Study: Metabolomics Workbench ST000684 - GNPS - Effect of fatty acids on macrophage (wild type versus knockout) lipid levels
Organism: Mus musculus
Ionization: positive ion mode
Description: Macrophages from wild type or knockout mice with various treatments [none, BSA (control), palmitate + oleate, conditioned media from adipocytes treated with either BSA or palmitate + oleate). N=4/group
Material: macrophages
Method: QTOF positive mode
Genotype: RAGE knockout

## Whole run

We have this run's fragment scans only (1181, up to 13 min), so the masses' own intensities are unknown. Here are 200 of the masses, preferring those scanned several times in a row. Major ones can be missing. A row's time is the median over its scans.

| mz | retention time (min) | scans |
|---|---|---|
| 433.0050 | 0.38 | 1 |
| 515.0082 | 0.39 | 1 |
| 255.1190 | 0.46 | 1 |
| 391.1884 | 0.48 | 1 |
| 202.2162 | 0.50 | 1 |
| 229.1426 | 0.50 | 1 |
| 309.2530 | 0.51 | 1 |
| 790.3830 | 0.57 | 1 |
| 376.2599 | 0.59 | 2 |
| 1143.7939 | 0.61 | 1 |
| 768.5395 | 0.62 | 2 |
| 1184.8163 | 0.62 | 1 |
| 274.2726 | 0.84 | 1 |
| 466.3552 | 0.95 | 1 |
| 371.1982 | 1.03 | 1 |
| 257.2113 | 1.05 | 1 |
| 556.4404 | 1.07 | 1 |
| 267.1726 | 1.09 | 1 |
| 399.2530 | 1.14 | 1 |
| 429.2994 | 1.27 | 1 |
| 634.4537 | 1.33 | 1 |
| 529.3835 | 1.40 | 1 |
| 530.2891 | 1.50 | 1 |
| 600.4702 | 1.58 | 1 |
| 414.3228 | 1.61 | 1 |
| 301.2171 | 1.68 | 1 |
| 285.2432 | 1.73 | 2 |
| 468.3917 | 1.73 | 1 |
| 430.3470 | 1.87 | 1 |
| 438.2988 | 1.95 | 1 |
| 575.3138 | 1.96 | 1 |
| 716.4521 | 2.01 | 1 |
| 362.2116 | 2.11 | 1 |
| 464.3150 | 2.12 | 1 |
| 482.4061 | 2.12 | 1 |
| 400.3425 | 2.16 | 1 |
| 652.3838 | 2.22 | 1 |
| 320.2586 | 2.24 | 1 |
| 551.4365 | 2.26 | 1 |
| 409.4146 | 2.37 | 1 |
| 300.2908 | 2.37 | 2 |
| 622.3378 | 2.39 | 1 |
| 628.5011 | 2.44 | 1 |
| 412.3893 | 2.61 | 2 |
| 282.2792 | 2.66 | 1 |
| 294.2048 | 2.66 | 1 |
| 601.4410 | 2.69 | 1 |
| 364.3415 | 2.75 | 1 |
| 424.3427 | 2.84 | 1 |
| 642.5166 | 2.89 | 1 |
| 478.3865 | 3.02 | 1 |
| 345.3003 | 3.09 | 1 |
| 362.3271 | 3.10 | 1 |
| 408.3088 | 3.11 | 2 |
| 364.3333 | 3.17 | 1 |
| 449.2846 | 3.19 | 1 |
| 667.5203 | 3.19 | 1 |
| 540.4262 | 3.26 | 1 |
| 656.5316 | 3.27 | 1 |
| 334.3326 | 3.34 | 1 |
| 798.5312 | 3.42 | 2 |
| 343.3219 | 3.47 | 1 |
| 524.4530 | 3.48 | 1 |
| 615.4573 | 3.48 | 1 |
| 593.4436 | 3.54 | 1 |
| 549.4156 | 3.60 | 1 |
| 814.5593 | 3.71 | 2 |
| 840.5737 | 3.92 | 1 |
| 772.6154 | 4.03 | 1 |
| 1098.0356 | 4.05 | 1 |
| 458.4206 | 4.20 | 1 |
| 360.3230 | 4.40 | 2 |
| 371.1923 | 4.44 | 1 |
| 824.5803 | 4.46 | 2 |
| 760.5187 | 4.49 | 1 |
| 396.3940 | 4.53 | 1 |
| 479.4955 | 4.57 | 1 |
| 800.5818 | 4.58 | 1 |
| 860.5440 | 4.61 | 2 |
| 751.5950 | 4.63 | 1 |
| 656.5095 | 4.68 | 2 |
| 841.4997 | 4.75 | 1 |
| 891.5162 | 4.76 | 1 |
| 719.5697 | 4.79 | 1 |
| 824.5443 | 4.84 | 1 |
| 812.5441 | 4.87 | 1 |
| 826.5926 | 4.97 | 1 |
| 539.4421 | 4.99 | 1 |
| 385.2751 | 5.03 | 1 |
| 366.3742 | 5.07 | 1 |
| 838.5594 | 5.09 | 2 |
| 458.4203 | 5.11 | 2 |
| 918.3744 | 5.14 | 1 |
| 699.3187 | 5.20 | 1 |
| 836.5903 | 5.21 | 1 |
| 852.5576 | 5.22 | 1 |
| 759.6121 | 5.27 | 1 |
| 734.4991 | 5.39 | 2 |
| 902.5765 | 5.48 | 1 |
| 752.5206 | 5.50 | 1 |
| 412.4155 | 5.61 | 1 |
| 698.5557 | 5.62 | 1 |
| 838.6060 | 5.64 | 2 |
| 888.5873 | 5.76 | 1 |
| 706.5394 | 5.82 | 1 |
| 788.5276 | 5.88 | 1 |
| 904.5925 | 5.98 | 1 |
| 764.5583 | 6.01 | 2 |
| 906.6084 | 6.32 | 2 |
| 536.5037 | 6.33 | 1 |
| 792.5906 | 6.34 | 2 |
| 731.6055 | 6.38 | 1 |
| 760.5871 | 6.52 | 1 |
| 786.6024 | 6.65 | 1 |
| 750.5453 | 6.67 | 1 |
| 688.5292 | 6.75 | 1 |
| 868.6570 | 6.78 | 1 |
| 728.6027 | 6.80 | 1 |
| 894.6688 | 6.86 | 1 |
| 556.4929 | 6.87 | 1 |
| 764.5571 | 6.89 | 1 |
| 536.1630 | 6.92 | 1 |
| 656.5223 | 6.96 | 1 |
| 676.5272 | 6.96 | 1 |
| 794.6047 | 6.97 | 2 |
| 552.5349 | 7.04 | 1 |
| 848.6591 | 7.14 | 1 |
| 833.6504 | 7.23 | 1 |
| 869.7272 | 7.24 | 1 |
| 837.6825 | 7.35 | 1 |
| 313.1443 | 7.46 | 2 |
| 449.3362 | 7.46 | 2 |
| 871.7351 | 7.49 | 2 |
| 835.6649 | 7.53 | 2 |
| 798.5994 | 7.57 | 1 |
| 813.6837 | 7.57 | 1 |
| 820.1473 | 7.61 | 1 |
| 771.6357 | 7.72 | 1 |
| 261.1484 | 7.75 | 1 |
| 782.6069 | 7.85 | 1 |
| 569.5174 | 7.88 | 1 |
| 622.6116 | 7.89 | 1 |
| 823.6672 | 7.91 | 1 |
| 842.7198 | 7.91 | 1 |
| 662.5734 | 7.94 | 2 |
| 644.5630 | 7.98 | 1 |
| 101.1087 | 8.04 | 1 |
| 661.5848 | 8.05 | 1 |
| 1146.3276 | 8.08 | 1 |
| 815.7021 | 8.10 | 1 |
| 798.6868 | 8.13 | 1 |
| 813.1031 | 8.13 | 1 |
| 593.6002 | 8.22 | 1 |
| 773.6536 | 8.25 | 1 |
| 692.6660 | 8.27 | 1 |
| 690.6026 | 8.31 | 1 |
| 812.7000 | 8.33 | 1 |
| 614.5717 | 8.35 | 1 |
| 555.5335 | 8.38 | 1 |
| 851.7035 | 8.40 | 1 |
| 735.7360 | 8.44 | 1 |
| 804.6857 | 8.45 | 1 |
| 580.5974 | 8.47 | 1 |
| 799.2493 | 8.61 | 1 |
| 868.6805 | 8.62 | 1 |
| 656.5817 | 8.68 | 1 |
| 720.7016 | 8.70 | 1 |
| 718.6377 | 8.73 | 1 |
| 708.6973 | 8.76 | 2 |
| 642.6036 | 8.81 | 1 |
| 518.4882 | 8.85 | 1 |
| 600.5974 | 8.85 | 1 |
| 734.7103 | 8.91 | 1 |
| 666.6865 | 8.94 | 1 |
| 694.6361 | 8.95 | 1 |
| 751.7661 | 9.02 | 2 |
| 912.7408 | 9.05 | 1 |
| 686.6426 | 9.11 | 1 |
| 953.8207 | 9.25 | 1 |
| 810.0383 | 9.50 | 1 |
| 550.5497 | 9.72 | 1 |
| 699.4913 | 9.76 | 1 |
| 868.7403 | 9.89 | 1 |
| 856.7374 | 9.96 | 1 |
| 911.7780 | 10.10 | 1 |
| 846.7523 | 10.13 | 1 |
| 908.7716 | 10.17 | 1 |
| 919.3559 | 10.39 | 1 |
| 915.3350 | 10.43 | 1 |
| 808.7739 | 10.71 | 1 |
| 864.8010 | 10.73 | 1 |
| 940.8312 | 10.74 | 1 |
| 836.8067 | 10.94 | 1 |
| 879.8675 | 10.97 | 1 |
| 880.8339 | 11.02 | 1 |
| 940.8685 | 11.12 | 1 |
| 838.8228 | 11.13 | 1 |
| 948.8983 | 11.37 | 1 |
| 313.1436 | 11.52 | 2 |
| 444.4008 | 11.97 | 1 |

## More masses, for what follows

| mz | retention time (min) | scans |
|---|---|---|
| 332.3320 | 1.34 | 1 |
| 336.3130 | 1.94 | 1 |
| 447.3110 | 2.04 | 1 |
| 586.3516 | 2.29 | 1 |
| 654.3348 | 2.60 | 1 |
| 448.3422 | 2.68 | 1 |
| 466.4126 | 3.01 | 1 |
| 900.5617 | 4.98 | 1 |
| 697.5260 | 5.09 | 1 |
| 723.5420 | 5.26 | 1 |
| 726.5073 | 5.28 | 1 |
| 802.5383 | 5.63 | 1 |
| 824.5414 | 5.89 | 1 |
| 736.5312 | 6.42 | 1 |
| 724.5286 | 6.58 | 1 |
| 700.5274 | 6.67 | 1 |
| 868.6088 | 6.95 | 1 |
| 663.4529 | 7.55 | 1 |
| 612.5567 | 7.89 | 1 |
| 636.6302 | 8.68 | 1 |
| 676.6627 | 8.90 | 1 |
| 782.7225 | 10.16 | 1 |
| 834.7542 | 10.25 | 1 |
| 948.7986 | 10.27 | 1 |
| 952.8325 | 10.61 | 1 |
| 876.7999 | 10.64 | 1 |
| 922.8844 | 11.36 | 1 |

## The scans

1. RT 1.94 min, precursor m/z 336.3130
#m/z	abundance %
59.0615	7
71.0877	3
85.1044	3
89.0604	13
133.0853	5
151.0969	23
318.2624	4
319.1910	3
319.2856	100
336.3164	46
Mass differences fit NH3 to 319.2856. Assigned product ions: 319.2856 C18H39O4+, 151.0969 C6H15O4+. [M+NH4]+ of C18H38O4; a weak lead is Triethylene Glycol Monododecyl Ether, CCCCCCCCCCCCOCCOCCOCCO or something close to it. Class: Organooxygen compounds.

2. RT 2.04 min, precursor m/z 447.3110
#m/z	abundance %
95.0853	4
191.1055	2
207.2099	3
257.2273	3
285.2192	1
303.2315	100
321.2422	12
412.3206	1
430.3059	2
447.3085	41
Assigned ions: 321.2422 C20H33O3+, 303.2315 C20H31O2+, 95.0853 C7H11+. Tentatively CC(C)CCCC(C)C1CCC2C(=CC(=O)OC3(C)CCC(O)CC3=O)C(=O)CCC21C (C27H42O5, [M+H]+).
Possible structures for C27H42O5 [M+H]+ (probability): CC(C)CCCC(C)C1CCC2C(=CC(=O)OC3(C)CCC(O)CC3=O)C(=O)CCC21C, p=69%; something else, p=31%

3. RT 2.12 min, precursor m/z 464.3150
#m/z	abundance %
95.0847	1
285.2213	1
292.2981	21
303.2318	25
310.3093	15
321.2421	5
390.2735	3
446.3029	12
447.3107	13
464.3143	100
Mass differences fit H2O to 446.3029. Fragment formulas: 446.3029 C23H45NO5P+, 310.3093 C20H40NO+, 303.2318 C20H31O2+, 292.2981 C20H38N+. Tentatively the lipid LPE O-18:2 (C23H46NO6P, [M+H]+).

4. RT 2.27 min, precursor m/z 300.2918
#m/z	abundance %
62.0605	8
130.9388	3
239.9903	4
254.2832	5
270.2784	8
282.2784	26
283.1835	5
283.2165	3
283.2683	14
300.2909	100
[M+H]+ of C18H37NO2; a weak lead is Palmitoylethanolamide, CCCCCCCCCCCCCCCC(=O)NCCO or something close to it. This scan alone may not settle the call.
Possible structures for C18H37NO2 [M+H]+ (probability): Palmitoylethanolamide, CCCCCCCCCCCCCCCC(=O)NCCO, p=45%; something else, p=55%

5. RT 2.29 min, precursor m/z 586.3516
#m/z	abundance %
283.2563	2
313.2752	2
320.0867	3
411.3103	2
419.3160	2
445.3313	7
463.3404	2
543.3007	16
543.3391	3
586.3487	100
Fragments: 463.3404 C28H47O5+, 445.3313 C28H45O4+, 419.3160 C26H43O4+, 411.3103 C24H43O5+, 313.2752 C19H37O3+. Lipid: PE 25:4 (C30H52NO8P, [M+H]+).

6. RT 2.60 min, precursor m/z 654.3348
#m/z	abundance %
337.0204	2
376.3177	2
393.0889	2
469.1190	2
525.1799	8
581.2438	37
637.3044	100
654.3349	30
Fragments: 637.3044 C33H51O8P2+, 581.2438 C29H43O8P2+. Tentatively CC(C)(C)c1ccc(OP2(=O)OCC3(CO2)COP(=O)(Oc2ccc(C(C)(C)C)cc2C(C)(C)C)OC3)c(C(C)(C)C)c1 (C33H50O8P2, [M+NH4]+).
Possible structures for C33H50O8P2 [M+NH4]+ (probability): CC(C)(C)c1ccc(OP2(=O)OCC3(CO2)COP(=O)(Oc2ccc(C(C)(C)C)cc2C(C)(C)C)OC3)c(C(C)(C)C)c1, p=63%; something else, p=37%

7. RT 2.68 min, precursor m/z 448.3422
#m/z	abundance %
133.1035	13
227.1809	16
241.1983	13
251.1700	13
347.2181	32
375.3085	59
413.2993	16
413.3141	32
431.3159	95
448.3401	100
Mass differences fit NH3 to 431.3159. Assigned product ions: 431.3159 C27H43O4+, 227.1809 C17H23+. Tentatively Hecogenin, CC1CCC2(OC1)OC1CC3C4CCC5CC(O)CCC5(C)C4CC(=O)C3(C)C1C2C (C27H42O4, [M+NH4]+).

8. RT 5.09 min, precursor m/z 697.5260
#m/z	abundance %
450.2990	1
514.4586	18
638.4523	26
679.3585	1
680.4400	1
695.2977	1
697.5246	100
[M+Na]+ of SM 32:1;O2, C37H75N2O6P.

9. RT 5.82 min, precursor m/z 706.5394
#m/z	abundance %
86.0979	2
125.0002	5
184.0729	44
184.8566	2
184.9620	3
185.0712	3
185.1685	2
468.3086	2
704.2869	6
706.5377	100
Peaks explained: 468.3086 C22H47NO7P+, 184.0729 C5H15NO4P+, 125.0002 C2H6O4P+. Fragments are those of a phosphatidylcholine. Mass fits PC 30:0, C38H76NO8P, as [M+H]+.

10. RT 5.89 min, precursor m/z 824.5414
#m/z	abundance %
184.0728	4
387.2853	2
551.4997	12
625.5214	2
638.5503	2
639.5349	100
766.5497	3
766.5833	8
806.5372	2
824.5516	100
phosphatidylserine; PS 39:5; C45H78NO10P; [M+H]+.

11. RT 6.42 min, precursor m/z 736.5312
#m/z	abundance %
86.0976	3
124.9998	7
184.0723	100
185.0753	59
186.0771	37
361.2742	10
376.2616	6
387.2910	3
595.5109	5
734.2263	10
Assigned product ions: 186.0771 C8H12NO4+, 184.0723 C5H15NO4P+. Level 3: PC O-34:6 | C42H74NO7P | [M+H]+.

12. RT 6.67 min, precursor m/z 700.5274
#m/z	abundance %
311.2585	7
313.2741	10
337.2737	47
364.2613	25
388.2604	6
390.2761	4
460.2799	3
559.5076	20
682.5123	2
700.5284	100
Mass differences fit C2H8NO4P to 559.5076. Peaks explained: 559.5076 C37H67O3+, 390.2761 C20H41NO4P+, 388.2604 C20H39NO4P+, 337.2737 C21H37O3+, 313.2741 C19H37O3+, 311.2585 C19H35O3+. Tentatively the lipid PE O-34:3 (C39H74NO7P, [M+H]+).

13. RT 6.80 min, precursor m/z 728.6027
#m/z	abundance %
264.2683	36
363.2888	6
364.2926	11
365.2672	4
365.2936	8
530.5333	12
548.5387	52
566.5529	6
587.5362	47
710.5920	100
Assigned ions: 710.5920 C42H80NO7+, 548.5387 C36H70NO2+. Fragments are those of a hexosylceramide. Mass fits HexCer 18:1;O2/18:0, C42H81NO8, as [M+H]+.

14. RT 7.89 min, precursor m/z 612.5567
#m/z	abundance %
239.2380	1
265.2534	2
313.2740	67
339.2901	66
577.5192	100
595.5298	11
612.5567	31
Fragments: 595.5298 C37H71O5+, 577.5192 C37H69O4+, 339.2901 C21H39O3+, 313.2740 C19H37O3+. [M+NH4]+ of DG 16:0_18:1, C37H70O5 (rule-based lipid annotation).

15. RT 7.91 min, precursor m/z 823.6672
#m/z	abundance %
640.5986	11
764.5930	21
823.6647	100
[M+Na]+ of SM 41:1;O2, C46H93N2O6P.

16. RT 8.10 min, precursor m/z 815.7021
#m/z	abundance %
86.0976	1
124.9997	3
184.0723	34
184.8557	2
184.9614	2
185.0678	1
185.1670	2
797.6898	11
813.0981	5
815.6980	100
Assigned product ions: 797.6898 C47H94N2O5P+, 184.0723 C5H15NO4P+, 124.9997 C2H6O4P+. Fragments are those of a sphingomyelin. Mass fits SM 42:1;O2, C47H95N2O6P, as [M+H]+.

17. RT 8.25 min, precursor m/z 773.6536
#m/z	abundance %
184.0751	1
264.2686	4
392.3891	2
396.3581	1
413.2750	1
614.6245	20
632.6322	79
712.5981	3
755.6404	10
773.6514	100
Mass differences fit H2O to 755.6404, C2H8NO4P to 632.6322. Assigned ions: 632.6322 C42H82NO2+, 614.6245 C42H80NO+. Tentatively the lipid PE-Cer 42:1;O2 (C44H89N2O6P, [M+H]+).

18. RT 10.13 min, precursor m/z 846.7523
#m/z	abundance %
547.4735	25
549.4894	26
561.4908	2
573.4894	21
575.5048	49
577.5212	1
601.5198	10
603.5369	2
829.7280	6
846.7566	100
triacylglycerol; TG 50:3; C53H96O6; [M+NH4]+.

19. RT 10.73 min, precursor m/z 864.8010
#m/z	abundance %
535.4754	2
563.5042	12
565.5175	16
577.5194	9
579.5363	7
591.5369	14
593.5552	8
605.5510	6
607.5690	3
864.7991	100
Peaks explained: 605.5510 C39H73O4+, 591.5369 C38H71O4+, 579.5363 C37H71O4+, 577.5194 C37H69O4+, 565.5175 C36H69O4+, 563.5042 C36H67O4+. Level 3: TG 51:1 | C54H102O6 | [M+NH4]+.

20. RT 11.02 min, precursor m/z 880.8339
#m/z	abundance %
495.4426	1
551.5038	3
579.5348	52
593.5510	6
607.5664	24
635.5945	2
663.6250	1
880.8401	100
Peaks explained: 607.5664 C39H75O4+, 593.5510 C38H73O4+, 579.5348 C37H71O4+. Lipid: TG 52:0 (C55H106O6, [M+NH4]+).

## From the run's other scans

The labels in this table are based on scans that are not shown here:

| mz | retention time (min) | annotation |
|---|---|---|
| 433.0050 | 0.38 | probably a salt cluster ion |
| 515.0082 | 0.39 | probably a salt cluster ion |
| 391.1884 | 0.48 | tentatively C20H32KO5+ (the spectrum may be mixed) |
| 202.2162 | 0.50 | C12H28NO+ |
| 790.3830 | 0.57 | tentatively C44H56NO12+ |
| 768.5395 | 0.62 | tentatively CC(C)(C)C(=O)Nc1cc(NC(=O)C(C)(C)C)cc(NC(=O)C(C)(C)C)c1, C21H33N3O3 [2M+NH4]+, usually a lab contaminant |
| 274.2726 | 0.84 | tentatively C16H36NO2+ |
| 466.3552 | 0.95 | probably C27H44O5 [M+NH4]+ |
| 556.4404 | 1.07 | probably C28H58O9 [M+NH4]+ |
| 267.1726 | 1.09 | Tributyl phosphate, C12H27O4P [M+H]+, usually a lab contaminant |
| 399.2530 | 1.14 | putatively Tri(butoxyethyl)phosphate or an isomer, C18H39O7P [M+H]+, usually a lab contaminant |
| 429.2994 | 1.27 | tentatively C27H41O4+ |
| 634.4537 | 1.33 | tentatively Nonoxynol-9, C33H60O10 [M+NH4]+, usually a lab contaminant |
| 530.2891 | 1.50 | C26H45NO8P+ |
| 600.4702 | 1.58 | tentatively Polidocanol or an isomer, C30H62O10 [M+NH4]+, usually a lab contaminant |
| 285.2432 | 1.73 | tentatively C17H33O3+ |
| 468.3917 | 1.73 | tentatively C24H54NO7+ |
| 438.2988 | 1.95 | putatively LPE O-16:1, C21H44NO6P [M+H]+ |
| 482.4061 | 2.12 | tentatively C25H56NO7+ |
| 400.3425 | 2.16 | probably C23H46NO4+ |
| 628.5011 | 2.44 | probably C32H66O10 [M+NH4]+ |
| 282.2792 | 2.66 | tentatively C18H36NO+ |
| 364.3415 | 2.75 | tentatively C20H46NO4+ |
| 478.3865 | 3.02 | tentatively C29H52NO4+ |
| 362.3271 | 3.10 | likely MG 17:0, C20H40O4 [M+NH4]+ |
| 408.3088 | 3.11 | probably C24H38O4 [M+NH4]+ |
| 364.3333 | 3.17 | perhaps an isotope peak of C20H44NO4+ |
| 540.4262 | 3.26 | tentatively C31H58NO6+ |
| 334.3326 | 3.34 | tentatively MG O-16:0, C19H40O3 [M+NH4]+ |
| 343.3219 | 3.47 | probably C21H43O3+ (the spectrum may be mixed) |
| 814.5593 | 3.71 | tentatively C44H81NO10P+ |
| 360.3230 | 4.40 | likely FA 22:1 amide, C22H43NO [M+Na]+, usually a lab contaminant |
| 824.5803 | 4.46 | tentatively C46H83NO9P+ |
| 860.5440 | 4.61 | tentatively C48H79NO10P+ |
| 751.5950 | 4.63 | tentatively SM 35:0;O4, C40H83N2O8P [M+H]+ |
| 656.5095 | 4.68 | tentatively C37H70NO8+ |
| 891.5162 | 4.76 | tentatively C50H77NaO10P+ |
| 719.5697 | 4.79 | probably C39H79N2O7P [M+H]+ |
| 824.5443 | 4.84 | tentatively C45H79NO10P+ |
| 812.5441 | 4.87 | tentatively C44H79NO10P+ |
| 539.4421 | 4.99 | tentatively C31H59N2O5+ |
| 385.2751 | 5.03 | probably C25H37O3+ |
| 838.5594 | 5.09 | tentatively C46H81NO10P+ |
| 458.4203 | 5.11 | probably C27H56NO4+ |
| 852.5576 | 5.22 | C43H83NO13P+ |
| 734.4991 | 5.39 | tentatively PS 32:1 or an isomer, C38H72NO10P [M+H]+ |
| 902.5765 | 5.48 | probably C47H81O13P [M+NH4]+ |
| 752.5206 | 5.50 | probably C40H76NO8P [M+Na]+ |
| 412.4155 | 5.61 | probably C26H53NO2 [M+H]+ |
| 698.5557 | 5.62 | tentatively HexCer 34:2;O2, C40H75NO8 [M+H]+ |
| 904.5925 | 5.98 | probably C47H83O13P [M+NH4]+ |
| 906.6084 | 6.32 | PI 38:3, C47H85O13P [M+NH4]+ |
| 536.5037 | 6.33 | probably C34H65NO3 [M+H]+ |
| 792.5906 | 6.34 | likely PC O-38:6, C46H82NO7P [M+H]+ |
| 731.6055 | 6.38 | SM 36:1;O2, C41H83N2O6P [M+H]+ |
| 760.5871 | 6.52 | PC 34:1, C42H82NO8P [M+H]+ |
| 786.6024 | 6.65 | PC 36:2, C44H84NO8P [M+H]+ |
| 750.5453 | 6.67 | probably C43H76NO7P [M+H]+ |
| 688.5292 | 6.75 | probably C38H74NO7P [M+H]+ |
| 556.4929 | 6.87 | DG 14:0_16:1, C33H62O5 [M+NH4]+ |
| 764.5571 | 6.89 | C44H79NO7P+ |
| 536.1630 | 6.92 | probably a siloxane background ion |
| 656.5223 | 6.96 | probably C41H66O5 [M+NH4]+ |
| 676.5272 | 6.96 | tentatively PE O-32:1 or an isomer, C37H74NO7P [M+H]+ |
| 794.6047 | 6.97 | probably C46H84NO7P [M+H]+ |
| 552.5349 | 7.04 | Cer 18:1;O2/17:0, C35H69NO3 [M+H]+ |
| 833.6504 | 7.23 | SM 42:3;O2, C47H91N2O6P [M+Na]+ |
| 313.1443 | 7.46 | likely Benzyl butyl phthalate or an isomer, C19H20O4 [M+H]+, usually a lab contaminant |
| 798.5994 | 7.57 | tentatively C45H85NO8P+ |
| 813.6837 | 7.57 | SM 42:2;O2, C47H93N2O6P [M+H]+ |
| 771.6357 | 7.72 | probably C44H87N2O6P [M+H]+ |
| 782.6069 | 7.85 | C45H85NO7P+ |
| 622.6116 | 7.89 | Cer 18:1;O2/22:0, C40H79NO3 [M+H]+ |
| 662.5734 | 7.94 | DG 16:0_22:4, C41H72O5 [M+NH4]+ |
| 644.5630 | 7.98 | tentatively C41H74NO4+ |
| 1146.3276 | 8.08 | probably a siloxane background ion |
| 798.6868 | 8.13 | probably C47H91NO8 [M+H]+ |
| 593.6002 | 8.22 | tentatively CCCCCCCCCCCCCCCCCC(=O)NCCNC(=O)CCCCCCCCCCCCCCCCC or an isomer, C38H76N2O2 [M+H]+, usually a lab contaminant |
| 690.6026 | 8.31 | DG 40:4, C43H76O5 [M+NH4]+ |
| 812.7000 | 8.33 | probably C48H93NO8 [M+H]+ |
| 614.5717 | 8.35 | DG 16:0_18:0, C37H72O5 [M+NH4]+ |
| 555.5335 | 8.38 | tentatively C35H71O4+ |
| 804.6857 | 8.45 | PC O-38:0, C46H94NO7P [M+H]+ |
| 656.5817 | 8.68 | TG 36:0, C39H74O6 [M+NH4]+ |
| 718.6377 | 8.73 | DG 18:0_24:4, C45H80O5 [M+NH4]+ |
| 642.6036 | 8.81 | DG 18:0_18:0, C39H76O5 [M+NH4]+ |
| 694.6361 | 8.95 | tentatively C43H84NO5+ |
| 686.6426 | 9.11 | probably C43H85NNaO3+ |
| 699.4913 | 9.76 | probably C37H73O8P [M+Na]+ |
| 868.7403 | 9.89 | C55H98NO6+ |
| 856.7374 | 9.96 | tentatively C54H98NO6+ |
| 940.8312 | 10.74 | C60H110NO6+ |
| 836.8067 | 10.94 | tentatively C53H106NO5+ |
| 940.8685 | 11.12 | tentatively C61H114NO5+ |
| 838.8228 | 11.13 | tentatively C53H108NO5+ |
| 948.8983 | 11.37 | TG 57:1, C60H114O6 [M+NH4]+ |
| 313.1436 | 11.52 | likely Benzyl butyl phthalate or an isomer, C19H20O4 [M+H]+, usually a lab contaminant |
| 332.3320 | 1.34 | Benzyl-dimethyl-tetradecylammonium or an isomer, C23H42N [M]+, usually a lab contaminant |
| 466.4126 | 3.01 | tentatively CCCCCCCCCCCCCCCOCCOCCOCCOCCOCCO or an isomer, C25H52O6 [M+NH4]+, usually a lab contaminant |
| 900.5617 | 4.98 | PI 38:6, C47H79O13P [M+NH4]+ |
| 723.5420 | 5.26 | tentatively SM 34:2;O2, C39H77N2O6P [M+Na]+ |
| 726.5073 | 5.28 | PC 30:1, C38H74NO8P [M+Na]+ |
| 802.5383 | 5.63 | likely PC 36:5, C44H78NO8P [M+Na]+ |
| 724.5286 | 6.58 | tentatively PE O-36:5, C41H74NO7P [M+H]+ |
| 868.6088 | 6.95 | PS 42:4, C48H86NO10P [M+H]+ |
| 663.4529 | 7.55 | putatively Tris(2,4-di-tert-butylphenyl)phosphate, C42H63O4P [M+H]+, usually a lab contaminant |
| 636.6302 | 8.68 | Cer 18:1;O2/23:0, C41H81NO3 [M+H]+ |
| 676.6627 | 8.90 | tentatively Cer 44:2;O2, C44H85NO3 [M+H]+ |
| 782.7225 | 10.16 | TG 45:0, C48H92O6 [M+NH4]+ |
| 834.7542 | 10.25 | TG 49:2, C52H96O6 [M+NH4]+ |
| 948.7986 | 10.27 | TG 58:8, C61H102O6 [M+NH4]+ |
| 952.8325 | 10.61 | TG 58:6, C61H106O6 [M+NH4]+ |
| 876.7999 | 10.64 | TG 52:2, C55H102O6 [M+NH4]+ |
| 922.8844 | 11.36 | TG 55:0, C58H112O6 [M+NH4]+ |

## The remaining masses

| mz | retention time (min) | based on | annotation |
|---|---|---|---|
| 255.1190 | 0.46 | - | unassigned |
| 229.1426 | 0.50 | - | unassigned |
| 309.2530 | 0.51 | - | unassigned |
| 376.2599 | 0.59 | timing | probably [M+H]+ of the molecule that gives 768.5395 (C21H33N3O3), usually a lab contaminant |
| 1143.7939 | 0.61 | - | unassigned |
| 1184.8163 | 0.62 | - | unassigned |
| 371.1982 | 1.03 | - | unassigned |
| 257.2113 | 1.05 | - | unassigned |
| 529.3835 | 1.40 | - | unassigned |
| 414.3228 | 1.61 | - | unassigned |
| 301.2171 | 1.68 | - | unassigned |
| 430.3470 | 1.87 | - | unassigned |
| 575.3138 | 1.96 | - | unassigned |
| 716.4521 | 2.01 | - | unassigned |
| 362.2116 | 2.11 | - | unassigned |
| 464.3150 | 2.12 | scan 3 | tentatively LPE O-18:2, C23H46NO6P [M+H]+ |
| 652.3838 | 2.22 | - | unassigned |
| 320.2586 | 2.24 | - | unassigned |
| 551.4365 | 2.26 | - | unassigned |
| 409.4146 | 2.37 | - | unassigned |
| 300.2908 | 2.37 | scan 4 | tentatively Palmitoylethanolamide or an isomer, C18H37NO2 [M+H]+ |
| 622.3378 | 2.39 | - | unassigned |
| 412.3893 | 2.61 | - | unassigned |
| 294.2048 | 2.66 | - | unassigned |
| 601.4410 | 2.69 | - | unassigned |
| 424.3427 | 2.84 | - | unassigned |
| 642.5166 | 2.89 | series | likely a PEG-type polymer or detergent, one of a series with steps of C2H4O |
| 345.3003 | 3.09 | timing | probably [M+H]+ of the molecule that gives 362.3271 (likely MG 17:0) |
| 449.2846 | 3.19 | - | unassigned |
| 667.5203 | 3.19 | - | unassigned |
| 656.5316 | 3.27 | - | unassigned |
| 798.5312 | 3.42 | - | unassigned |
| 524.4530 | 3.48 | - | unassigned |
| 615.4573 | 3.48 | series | likely a PEG-type polymer or detergent, one of a series with steps of C2H4O |
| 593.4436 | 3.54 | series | likely a PEG-type polymer or detergent, one of a series with steps of C2H4O |
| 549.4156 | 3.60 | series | likely a PEG-type polymer or detergent, one of a series with steps of C2H4O |
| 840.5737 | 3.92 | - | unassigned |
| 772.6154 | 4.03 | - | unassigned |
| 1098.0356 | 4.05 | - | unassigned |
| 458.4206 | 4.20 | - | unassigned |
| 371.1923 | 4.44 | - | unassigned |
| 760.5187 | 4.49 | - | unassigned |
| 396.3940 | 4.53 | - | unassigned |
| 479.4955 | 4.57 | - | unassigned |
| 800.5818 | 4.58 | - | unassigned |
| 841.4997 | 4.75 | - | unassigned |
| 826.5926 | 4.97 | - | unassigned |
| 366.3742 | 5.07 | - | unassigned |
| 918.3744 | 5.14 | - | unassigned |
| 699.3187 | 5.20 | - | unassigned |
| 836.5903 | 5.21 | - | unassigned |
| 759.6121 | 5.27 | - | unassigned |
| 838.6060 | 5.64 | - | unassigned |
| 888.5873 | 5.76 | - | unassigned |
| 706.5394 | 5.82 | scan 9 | PC 30:0, C38H76NO8P [M+H]+ |
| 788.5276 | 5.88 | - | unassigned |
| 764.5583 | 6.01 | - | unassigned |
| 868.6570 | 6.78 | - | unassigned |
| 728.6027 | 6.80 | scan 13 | HexCer 18:1;O2/18:0, C42H81NO8 [M+H]+ |
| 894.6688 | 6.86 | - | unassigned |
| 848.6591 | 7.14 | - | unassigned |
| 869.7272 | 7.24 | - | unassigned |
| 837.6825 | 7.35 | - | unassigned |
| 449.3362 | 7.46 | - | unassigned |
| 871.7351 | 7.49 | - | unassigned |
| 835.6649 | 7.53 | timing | probably [M+Na]+ of the molecule that gives 813.6837 (SM 42:2;O2) |
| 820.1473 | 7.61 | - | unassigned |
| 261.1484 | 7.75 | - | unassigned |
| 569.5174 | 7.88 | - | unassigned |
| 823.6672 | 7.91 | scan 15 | SM 41:1;O2, C46H93N2O6P [M+Na]+ |
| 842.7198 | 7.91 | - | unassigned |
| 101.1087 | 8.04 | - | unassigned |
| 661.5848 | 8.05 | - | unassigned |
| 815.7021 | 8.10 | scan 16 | SM 42:1;O2, C47H95N2O6P [M+H]+ |
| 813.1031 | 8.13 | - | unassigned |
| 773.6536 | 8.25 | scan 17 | tentatively PE-Cer 42:1;O2, C44H89N2O6P [M+H]+ |
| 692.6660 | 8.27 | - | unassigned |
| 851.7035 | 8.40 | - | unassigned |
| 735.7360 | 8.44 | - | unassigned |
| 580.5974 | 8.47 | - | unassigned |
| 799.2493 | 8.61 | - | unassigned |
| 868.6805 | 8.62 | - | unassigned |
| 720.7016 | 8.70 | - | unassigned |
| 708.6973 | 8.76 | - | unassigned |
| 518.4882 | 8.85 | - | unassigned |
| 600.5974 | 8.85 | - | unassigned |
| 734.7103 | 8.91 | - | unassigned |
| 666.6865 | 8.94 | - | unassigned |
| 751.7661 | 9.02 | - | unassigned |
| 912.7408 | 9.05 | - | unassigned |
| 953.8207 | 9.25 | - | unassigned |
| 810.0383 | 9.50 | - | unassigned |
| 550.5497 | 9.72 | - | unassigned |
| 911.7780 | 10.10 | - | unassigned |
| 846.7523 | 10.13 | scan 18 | TG 50:3, C53H96O6 [M+NH4]+ |
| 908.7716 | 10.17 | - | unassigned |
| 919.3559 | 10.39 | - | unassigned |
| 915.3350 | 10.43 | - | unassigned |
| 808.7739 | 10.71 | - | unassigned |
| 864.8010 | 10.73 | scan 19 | TG 51:1, C54H102O6 [M+NH4]+ |
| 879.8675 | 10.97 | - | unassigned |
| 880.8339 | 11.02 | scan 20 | TG 52:0, C55H106O6 [M+NH4]+ |
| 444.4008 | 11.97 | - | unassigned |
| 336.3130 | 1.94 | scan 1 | tentatively Triethylene Glycol Monododecyl Ether or an isomer, C18H38O4 [M+NH4]+, usually a lab contaminant |
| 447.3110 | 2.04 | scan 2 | tentatively CC(C)CCCC(C)C1CCC2C(=CC(=O)OC3(C)CCC(O)CC3=O)C(=O)CCC21C, C27H42O5 [M+H]+ |
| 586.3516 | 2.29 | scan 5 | PE 25:4, C30H52NO8P [M+H]+ |
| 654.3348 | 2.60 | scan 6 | tentatively CC(C)(C)c1ccc(OP2(=O)OCC3(CO2)COP(=O)(Oc2ccc(C(C)(C)C)cc2C(C)(C)C)OC3)c(C(C)(C)C)c1, C33H50O8P2 [M+NH4]+, usually a lab contaminant |
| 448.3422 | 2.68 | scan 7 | tentatively Hecogenin, C27H42O4 [M+NH4]+ |
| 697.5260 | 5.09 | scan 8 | SM 32:1;O2, C37H75N2O6P [M+Na]+ |
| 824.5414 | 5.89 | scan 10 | PS 39:5, C45H78NO10P [M+H]+ |
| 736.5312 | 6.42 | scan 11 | PC O-34:6, C42H74NO7P [M+H]+ |
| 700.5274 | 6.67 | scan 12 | tentatively PE O-34:3, C39H74NO7P [M+H]+ |
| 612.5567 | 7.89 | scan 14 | DG 16:0_18:1, C37H70O5 [M+NH4]+ |

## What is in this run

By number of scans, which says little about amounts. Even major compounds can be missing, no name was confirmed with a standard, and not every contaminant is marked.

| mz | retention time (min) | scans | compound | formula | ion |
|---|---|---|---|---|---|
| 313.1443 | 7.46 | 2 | likely Benzyl butyl phthalate or an isomer, usually a lab contaminant | C19H20O4 | [M+H]+ |
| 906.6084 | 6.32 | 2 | PI 38:3 | C47H85O13P | [M+NH4]+ |
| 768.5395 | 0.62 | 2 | tentatively CC(C)(C)C(=O)Nc1cc(NC(=O)C(C)(C)C)cc(NC(=O)C(C)(C)C)c1, usually a lab contaminant | C21H33N3O3 | [2M+NH4]+ |
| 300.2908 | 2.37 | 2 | tentatively Palmitoylethanolamide or an isomer | C18H37NO2 | [M+H]+ |
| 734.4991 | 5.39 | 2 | tentatively PS 32:1 or an isomer | C38H72NO10P | [M+H]+ |
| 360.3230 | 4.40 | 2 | likely FA 22:1 amide, usually a lab contaminant | C22H43NO | [M+Na]+ |
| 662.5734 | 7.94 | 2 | DG 16:0_22:4 | C41H72O5 | [M+NH4]+ |
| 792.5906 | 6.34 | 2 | likely PC O-38:6 | C46H82NO7P | [M+H]+ |
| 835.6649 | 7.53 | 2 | SM 42:2;O2 | C47H93N2O6P | probably [M+Na]+ |
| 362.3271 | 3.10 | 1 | likely MG 17:0 | C20H40O4 | [M+NH4]+ |
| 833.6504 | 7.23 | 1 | SM 42:3;O2 | C47H91N2O6P | [M+Na]+ |
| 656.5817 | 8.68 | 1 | TG 36:0 | C39H74O6 | [M+NH4]+ |
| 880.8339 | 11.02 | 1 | TG 52:0 | C55H106O6 | [M+NH4]+ |
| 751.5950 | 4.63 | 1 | tentatively SM 35:0;O4 | C40H83N2O8P | [M+H]+ |
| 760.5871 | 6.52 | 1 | PC 34:1 | C42H82NO8P | [M+H]+ |
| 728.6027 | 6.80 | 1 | HexCer 18:1;O2/18:0 | C42H81NO8 | [M+H]+ |
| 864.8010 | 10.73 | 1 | TG 51:1 | C54H102O6 | [M+NH4]+ |
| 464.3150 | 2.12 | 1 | tentatively LPE O-18:2 | C23H46NO6P | [M+H]+ |
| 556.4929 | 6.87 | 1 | DG 14:0_16:1 | C33H62O5 | [M+NH4]+ |
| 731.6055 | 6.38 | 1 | SM 36:1;O2 | C41H83N2O6P | [M+H]+ |
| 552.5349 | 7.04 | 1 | Cer 18:1;O2/17:0 | C35H69NO3 | [M+H]+ |
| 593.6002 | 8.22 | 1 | tentatively CCCCCCCCCCCCCCCCCC(=O)NCCNC(=O)CCCCCCCCCCCCCCCCC or an isomer, usually a lab contaminant | C38H76N2O2 | [M+H]+ |
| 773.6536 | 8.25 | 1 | tentatively PE-Cer 42:1;O2 | C44H89N2O6P | [M+H]+ |
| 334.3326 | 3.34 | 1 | tentatively MG O-16:0 | C19H40O3 | [M+NH4]+ |
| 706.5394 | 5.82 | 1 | PC 30:0 | C38H76NO8P | [M+H]+ |
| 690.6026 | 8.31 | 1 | DG 40:4 | C43H76O5 | [M+NH4]+ |
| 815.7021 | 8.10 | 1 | SM 42:1;O2 | C47H95N2O6P | [M+H]+ |
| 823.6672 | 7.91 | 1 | SM 41:1;O2 | C46H93N2O6P | [M+Na]+ |
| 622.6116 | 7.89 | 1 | Cer 18:1;O2/22:0 | C40H79NO3 | [M+H]+ |
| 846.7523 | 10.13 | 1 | TG 50:3 | C53H96O6 | [M+NH4]+ |
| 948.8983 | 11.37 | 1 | TG 57:1 | C60H114O6 | [M+NH4]+ |
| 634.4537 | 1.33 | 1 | tentatively Nonoxynol-9, usually a lab contaminant | C33H60O10 | [M+NH4]+ |
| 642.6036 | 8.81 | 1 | DG 18:0_18:0 | C39H76O5 | [M+NH4]+ |
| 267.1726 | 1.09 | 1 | Tributyl phosphate, usually a lab contaminant | C12H27O4P | [M+H]+ |
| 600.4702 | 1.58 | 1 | tentatively Polidocanol or an isomer, usually a lab contaminant | C30H62O10 | [M+NH4]+ |
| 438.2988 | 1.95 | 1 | putatively LPE O-16:1 | C21H44NO6P | [M+H]+ |
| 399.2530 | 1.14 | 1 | putatively Tri(butoxyethyl)phosphate or an isomer, usually a lab contaminant | C18H39O7P | [M+H]+ |
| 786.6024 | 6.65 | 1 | PC 36:2 | C44H84NO8P | [M+H]+ |
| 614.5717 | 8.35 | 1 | DG 16:0_18:0 | C37H72O5 | [M+NH4]+ |
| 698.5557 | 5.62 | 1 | tentatively HexCer 34:2;O2 | C40H75NO8 | [M+H]+ |
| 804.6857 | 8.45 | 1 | PC O-38:0 | C46H94NO7P | [M+H]+ |
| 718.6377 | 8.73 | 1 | DG 18:0_24:4 | C45H80O5 | [M+NH4]+ |
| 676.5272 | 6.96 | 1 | tentatively PE O-32:1 or an isomer | C37H74NO7P | [M+H]+ |
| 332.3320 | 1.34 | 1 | Benzyl-dimethyl-tetradecylammonium or an isomer, usually a lab contaminant | C23H42N | [M]+ |
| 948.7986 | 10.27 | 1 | TG 58:8 | C61H102O6 | [M+NH4]+ |
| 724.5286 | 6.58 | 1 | tentatively PE O-36:5 | C41H74NO7P | [M+H]+ |
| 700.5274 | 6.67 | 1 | tentatively PE O-34:3 | C39H74NO7P | [M+H]+ |
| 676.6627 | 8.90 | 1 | tentatively Cer 44:2;O2 | C44H85NO3 | [M+H]+ |
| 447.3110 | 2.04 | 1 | tentatively CC(C)CCCC(C)C1CCC2C(=CC(=O)OC3(C)CCC(O)CC3=O)C(=O)CCC21C | C27H42O5 | [M+H]+ |
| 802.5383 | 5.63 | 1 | likely PC 36:5 | C44H78NO8P | [M+Na]+ |
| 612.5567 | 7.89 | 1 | DG 16:0_18:1 | C37H70O5 | [M+NH4]+ |
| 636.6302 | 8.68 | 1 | Cer 18:1;O2/23:0 | C41H81NO3 | [M+H]+ |
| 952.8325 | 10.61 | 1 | TG 58:6 | C61H106O6 | [M+NH4]+ |
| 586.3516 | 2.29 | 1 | PE 25:4 | C30H52NO8P | [M+H]+ |
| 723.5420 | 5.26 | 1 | tentatively SM 34:2;O2 | C39H77N2O6P | [M+Na]+ |
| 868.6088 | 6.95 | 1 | PS 42:4 | C48H86NO10P | [M+H]+ |
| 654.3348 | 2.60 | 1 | tentatively CC(C)(C)c1ccc(OP2(=O)OCC3(CO2)COP(=O)(Oc2ccc(C(C)(C)C)cc2C(C)(C)C)OC3)c(C(C)(C)C)c1, usually a lab contaminant | C33H50O8P2 | [M+NH4]+ |
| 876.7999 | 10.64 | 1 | TG 52:2 | C55H102O6 | [M+NH4]+ |
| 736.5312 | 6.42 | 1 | PC O-34:6 | C42H74NO7P | [M+H]+ |
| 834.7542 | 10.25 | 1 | TG 49:2 | C52H96O6 | [M+NH4]+ |
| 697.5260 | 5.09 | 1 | SM 32:1;O2 | C37H75N2O6P | [M+Na]+ |
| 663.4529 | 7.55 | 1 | putatively Tris(2,4-di-tert-butylphenyl)phosphate, usually a lab contaminant | C42H63O4P | [M+H]+ |
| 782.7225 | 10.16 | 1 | TG 45:0 | C48H92O6 | [M+NH4]+ |
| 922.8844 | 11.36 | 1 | TG 55:0 | C58H112O6 | [M+NH4]+ |
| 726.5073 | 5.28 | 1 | PC 30:1 | C38H74NO8P | [M+Na]+ |
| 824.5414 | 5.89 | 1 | PS 39:5 | C45H78NO10P | [M+H]+ |
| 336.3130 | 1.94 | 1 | tentatively Triethylene Glycol Monododecyl Ether or an isomer, usually a lab contaminant | C18H38O4 | [M+NH4]+ |
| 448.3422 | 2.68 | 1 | tentatively Hecogenin | C27H42O4 | [M+NH4]+ |
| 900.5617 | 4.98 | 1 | PI 38:6 | C47H79O13P | [M+NH4]+ |
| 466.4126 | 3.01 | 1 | tentatively CCCCCCCCCCCCCCCOCCOCCOCCOCCOCCO or an isomer, usually a lab contaminant | C25H52O6 | [M+NH4]+ |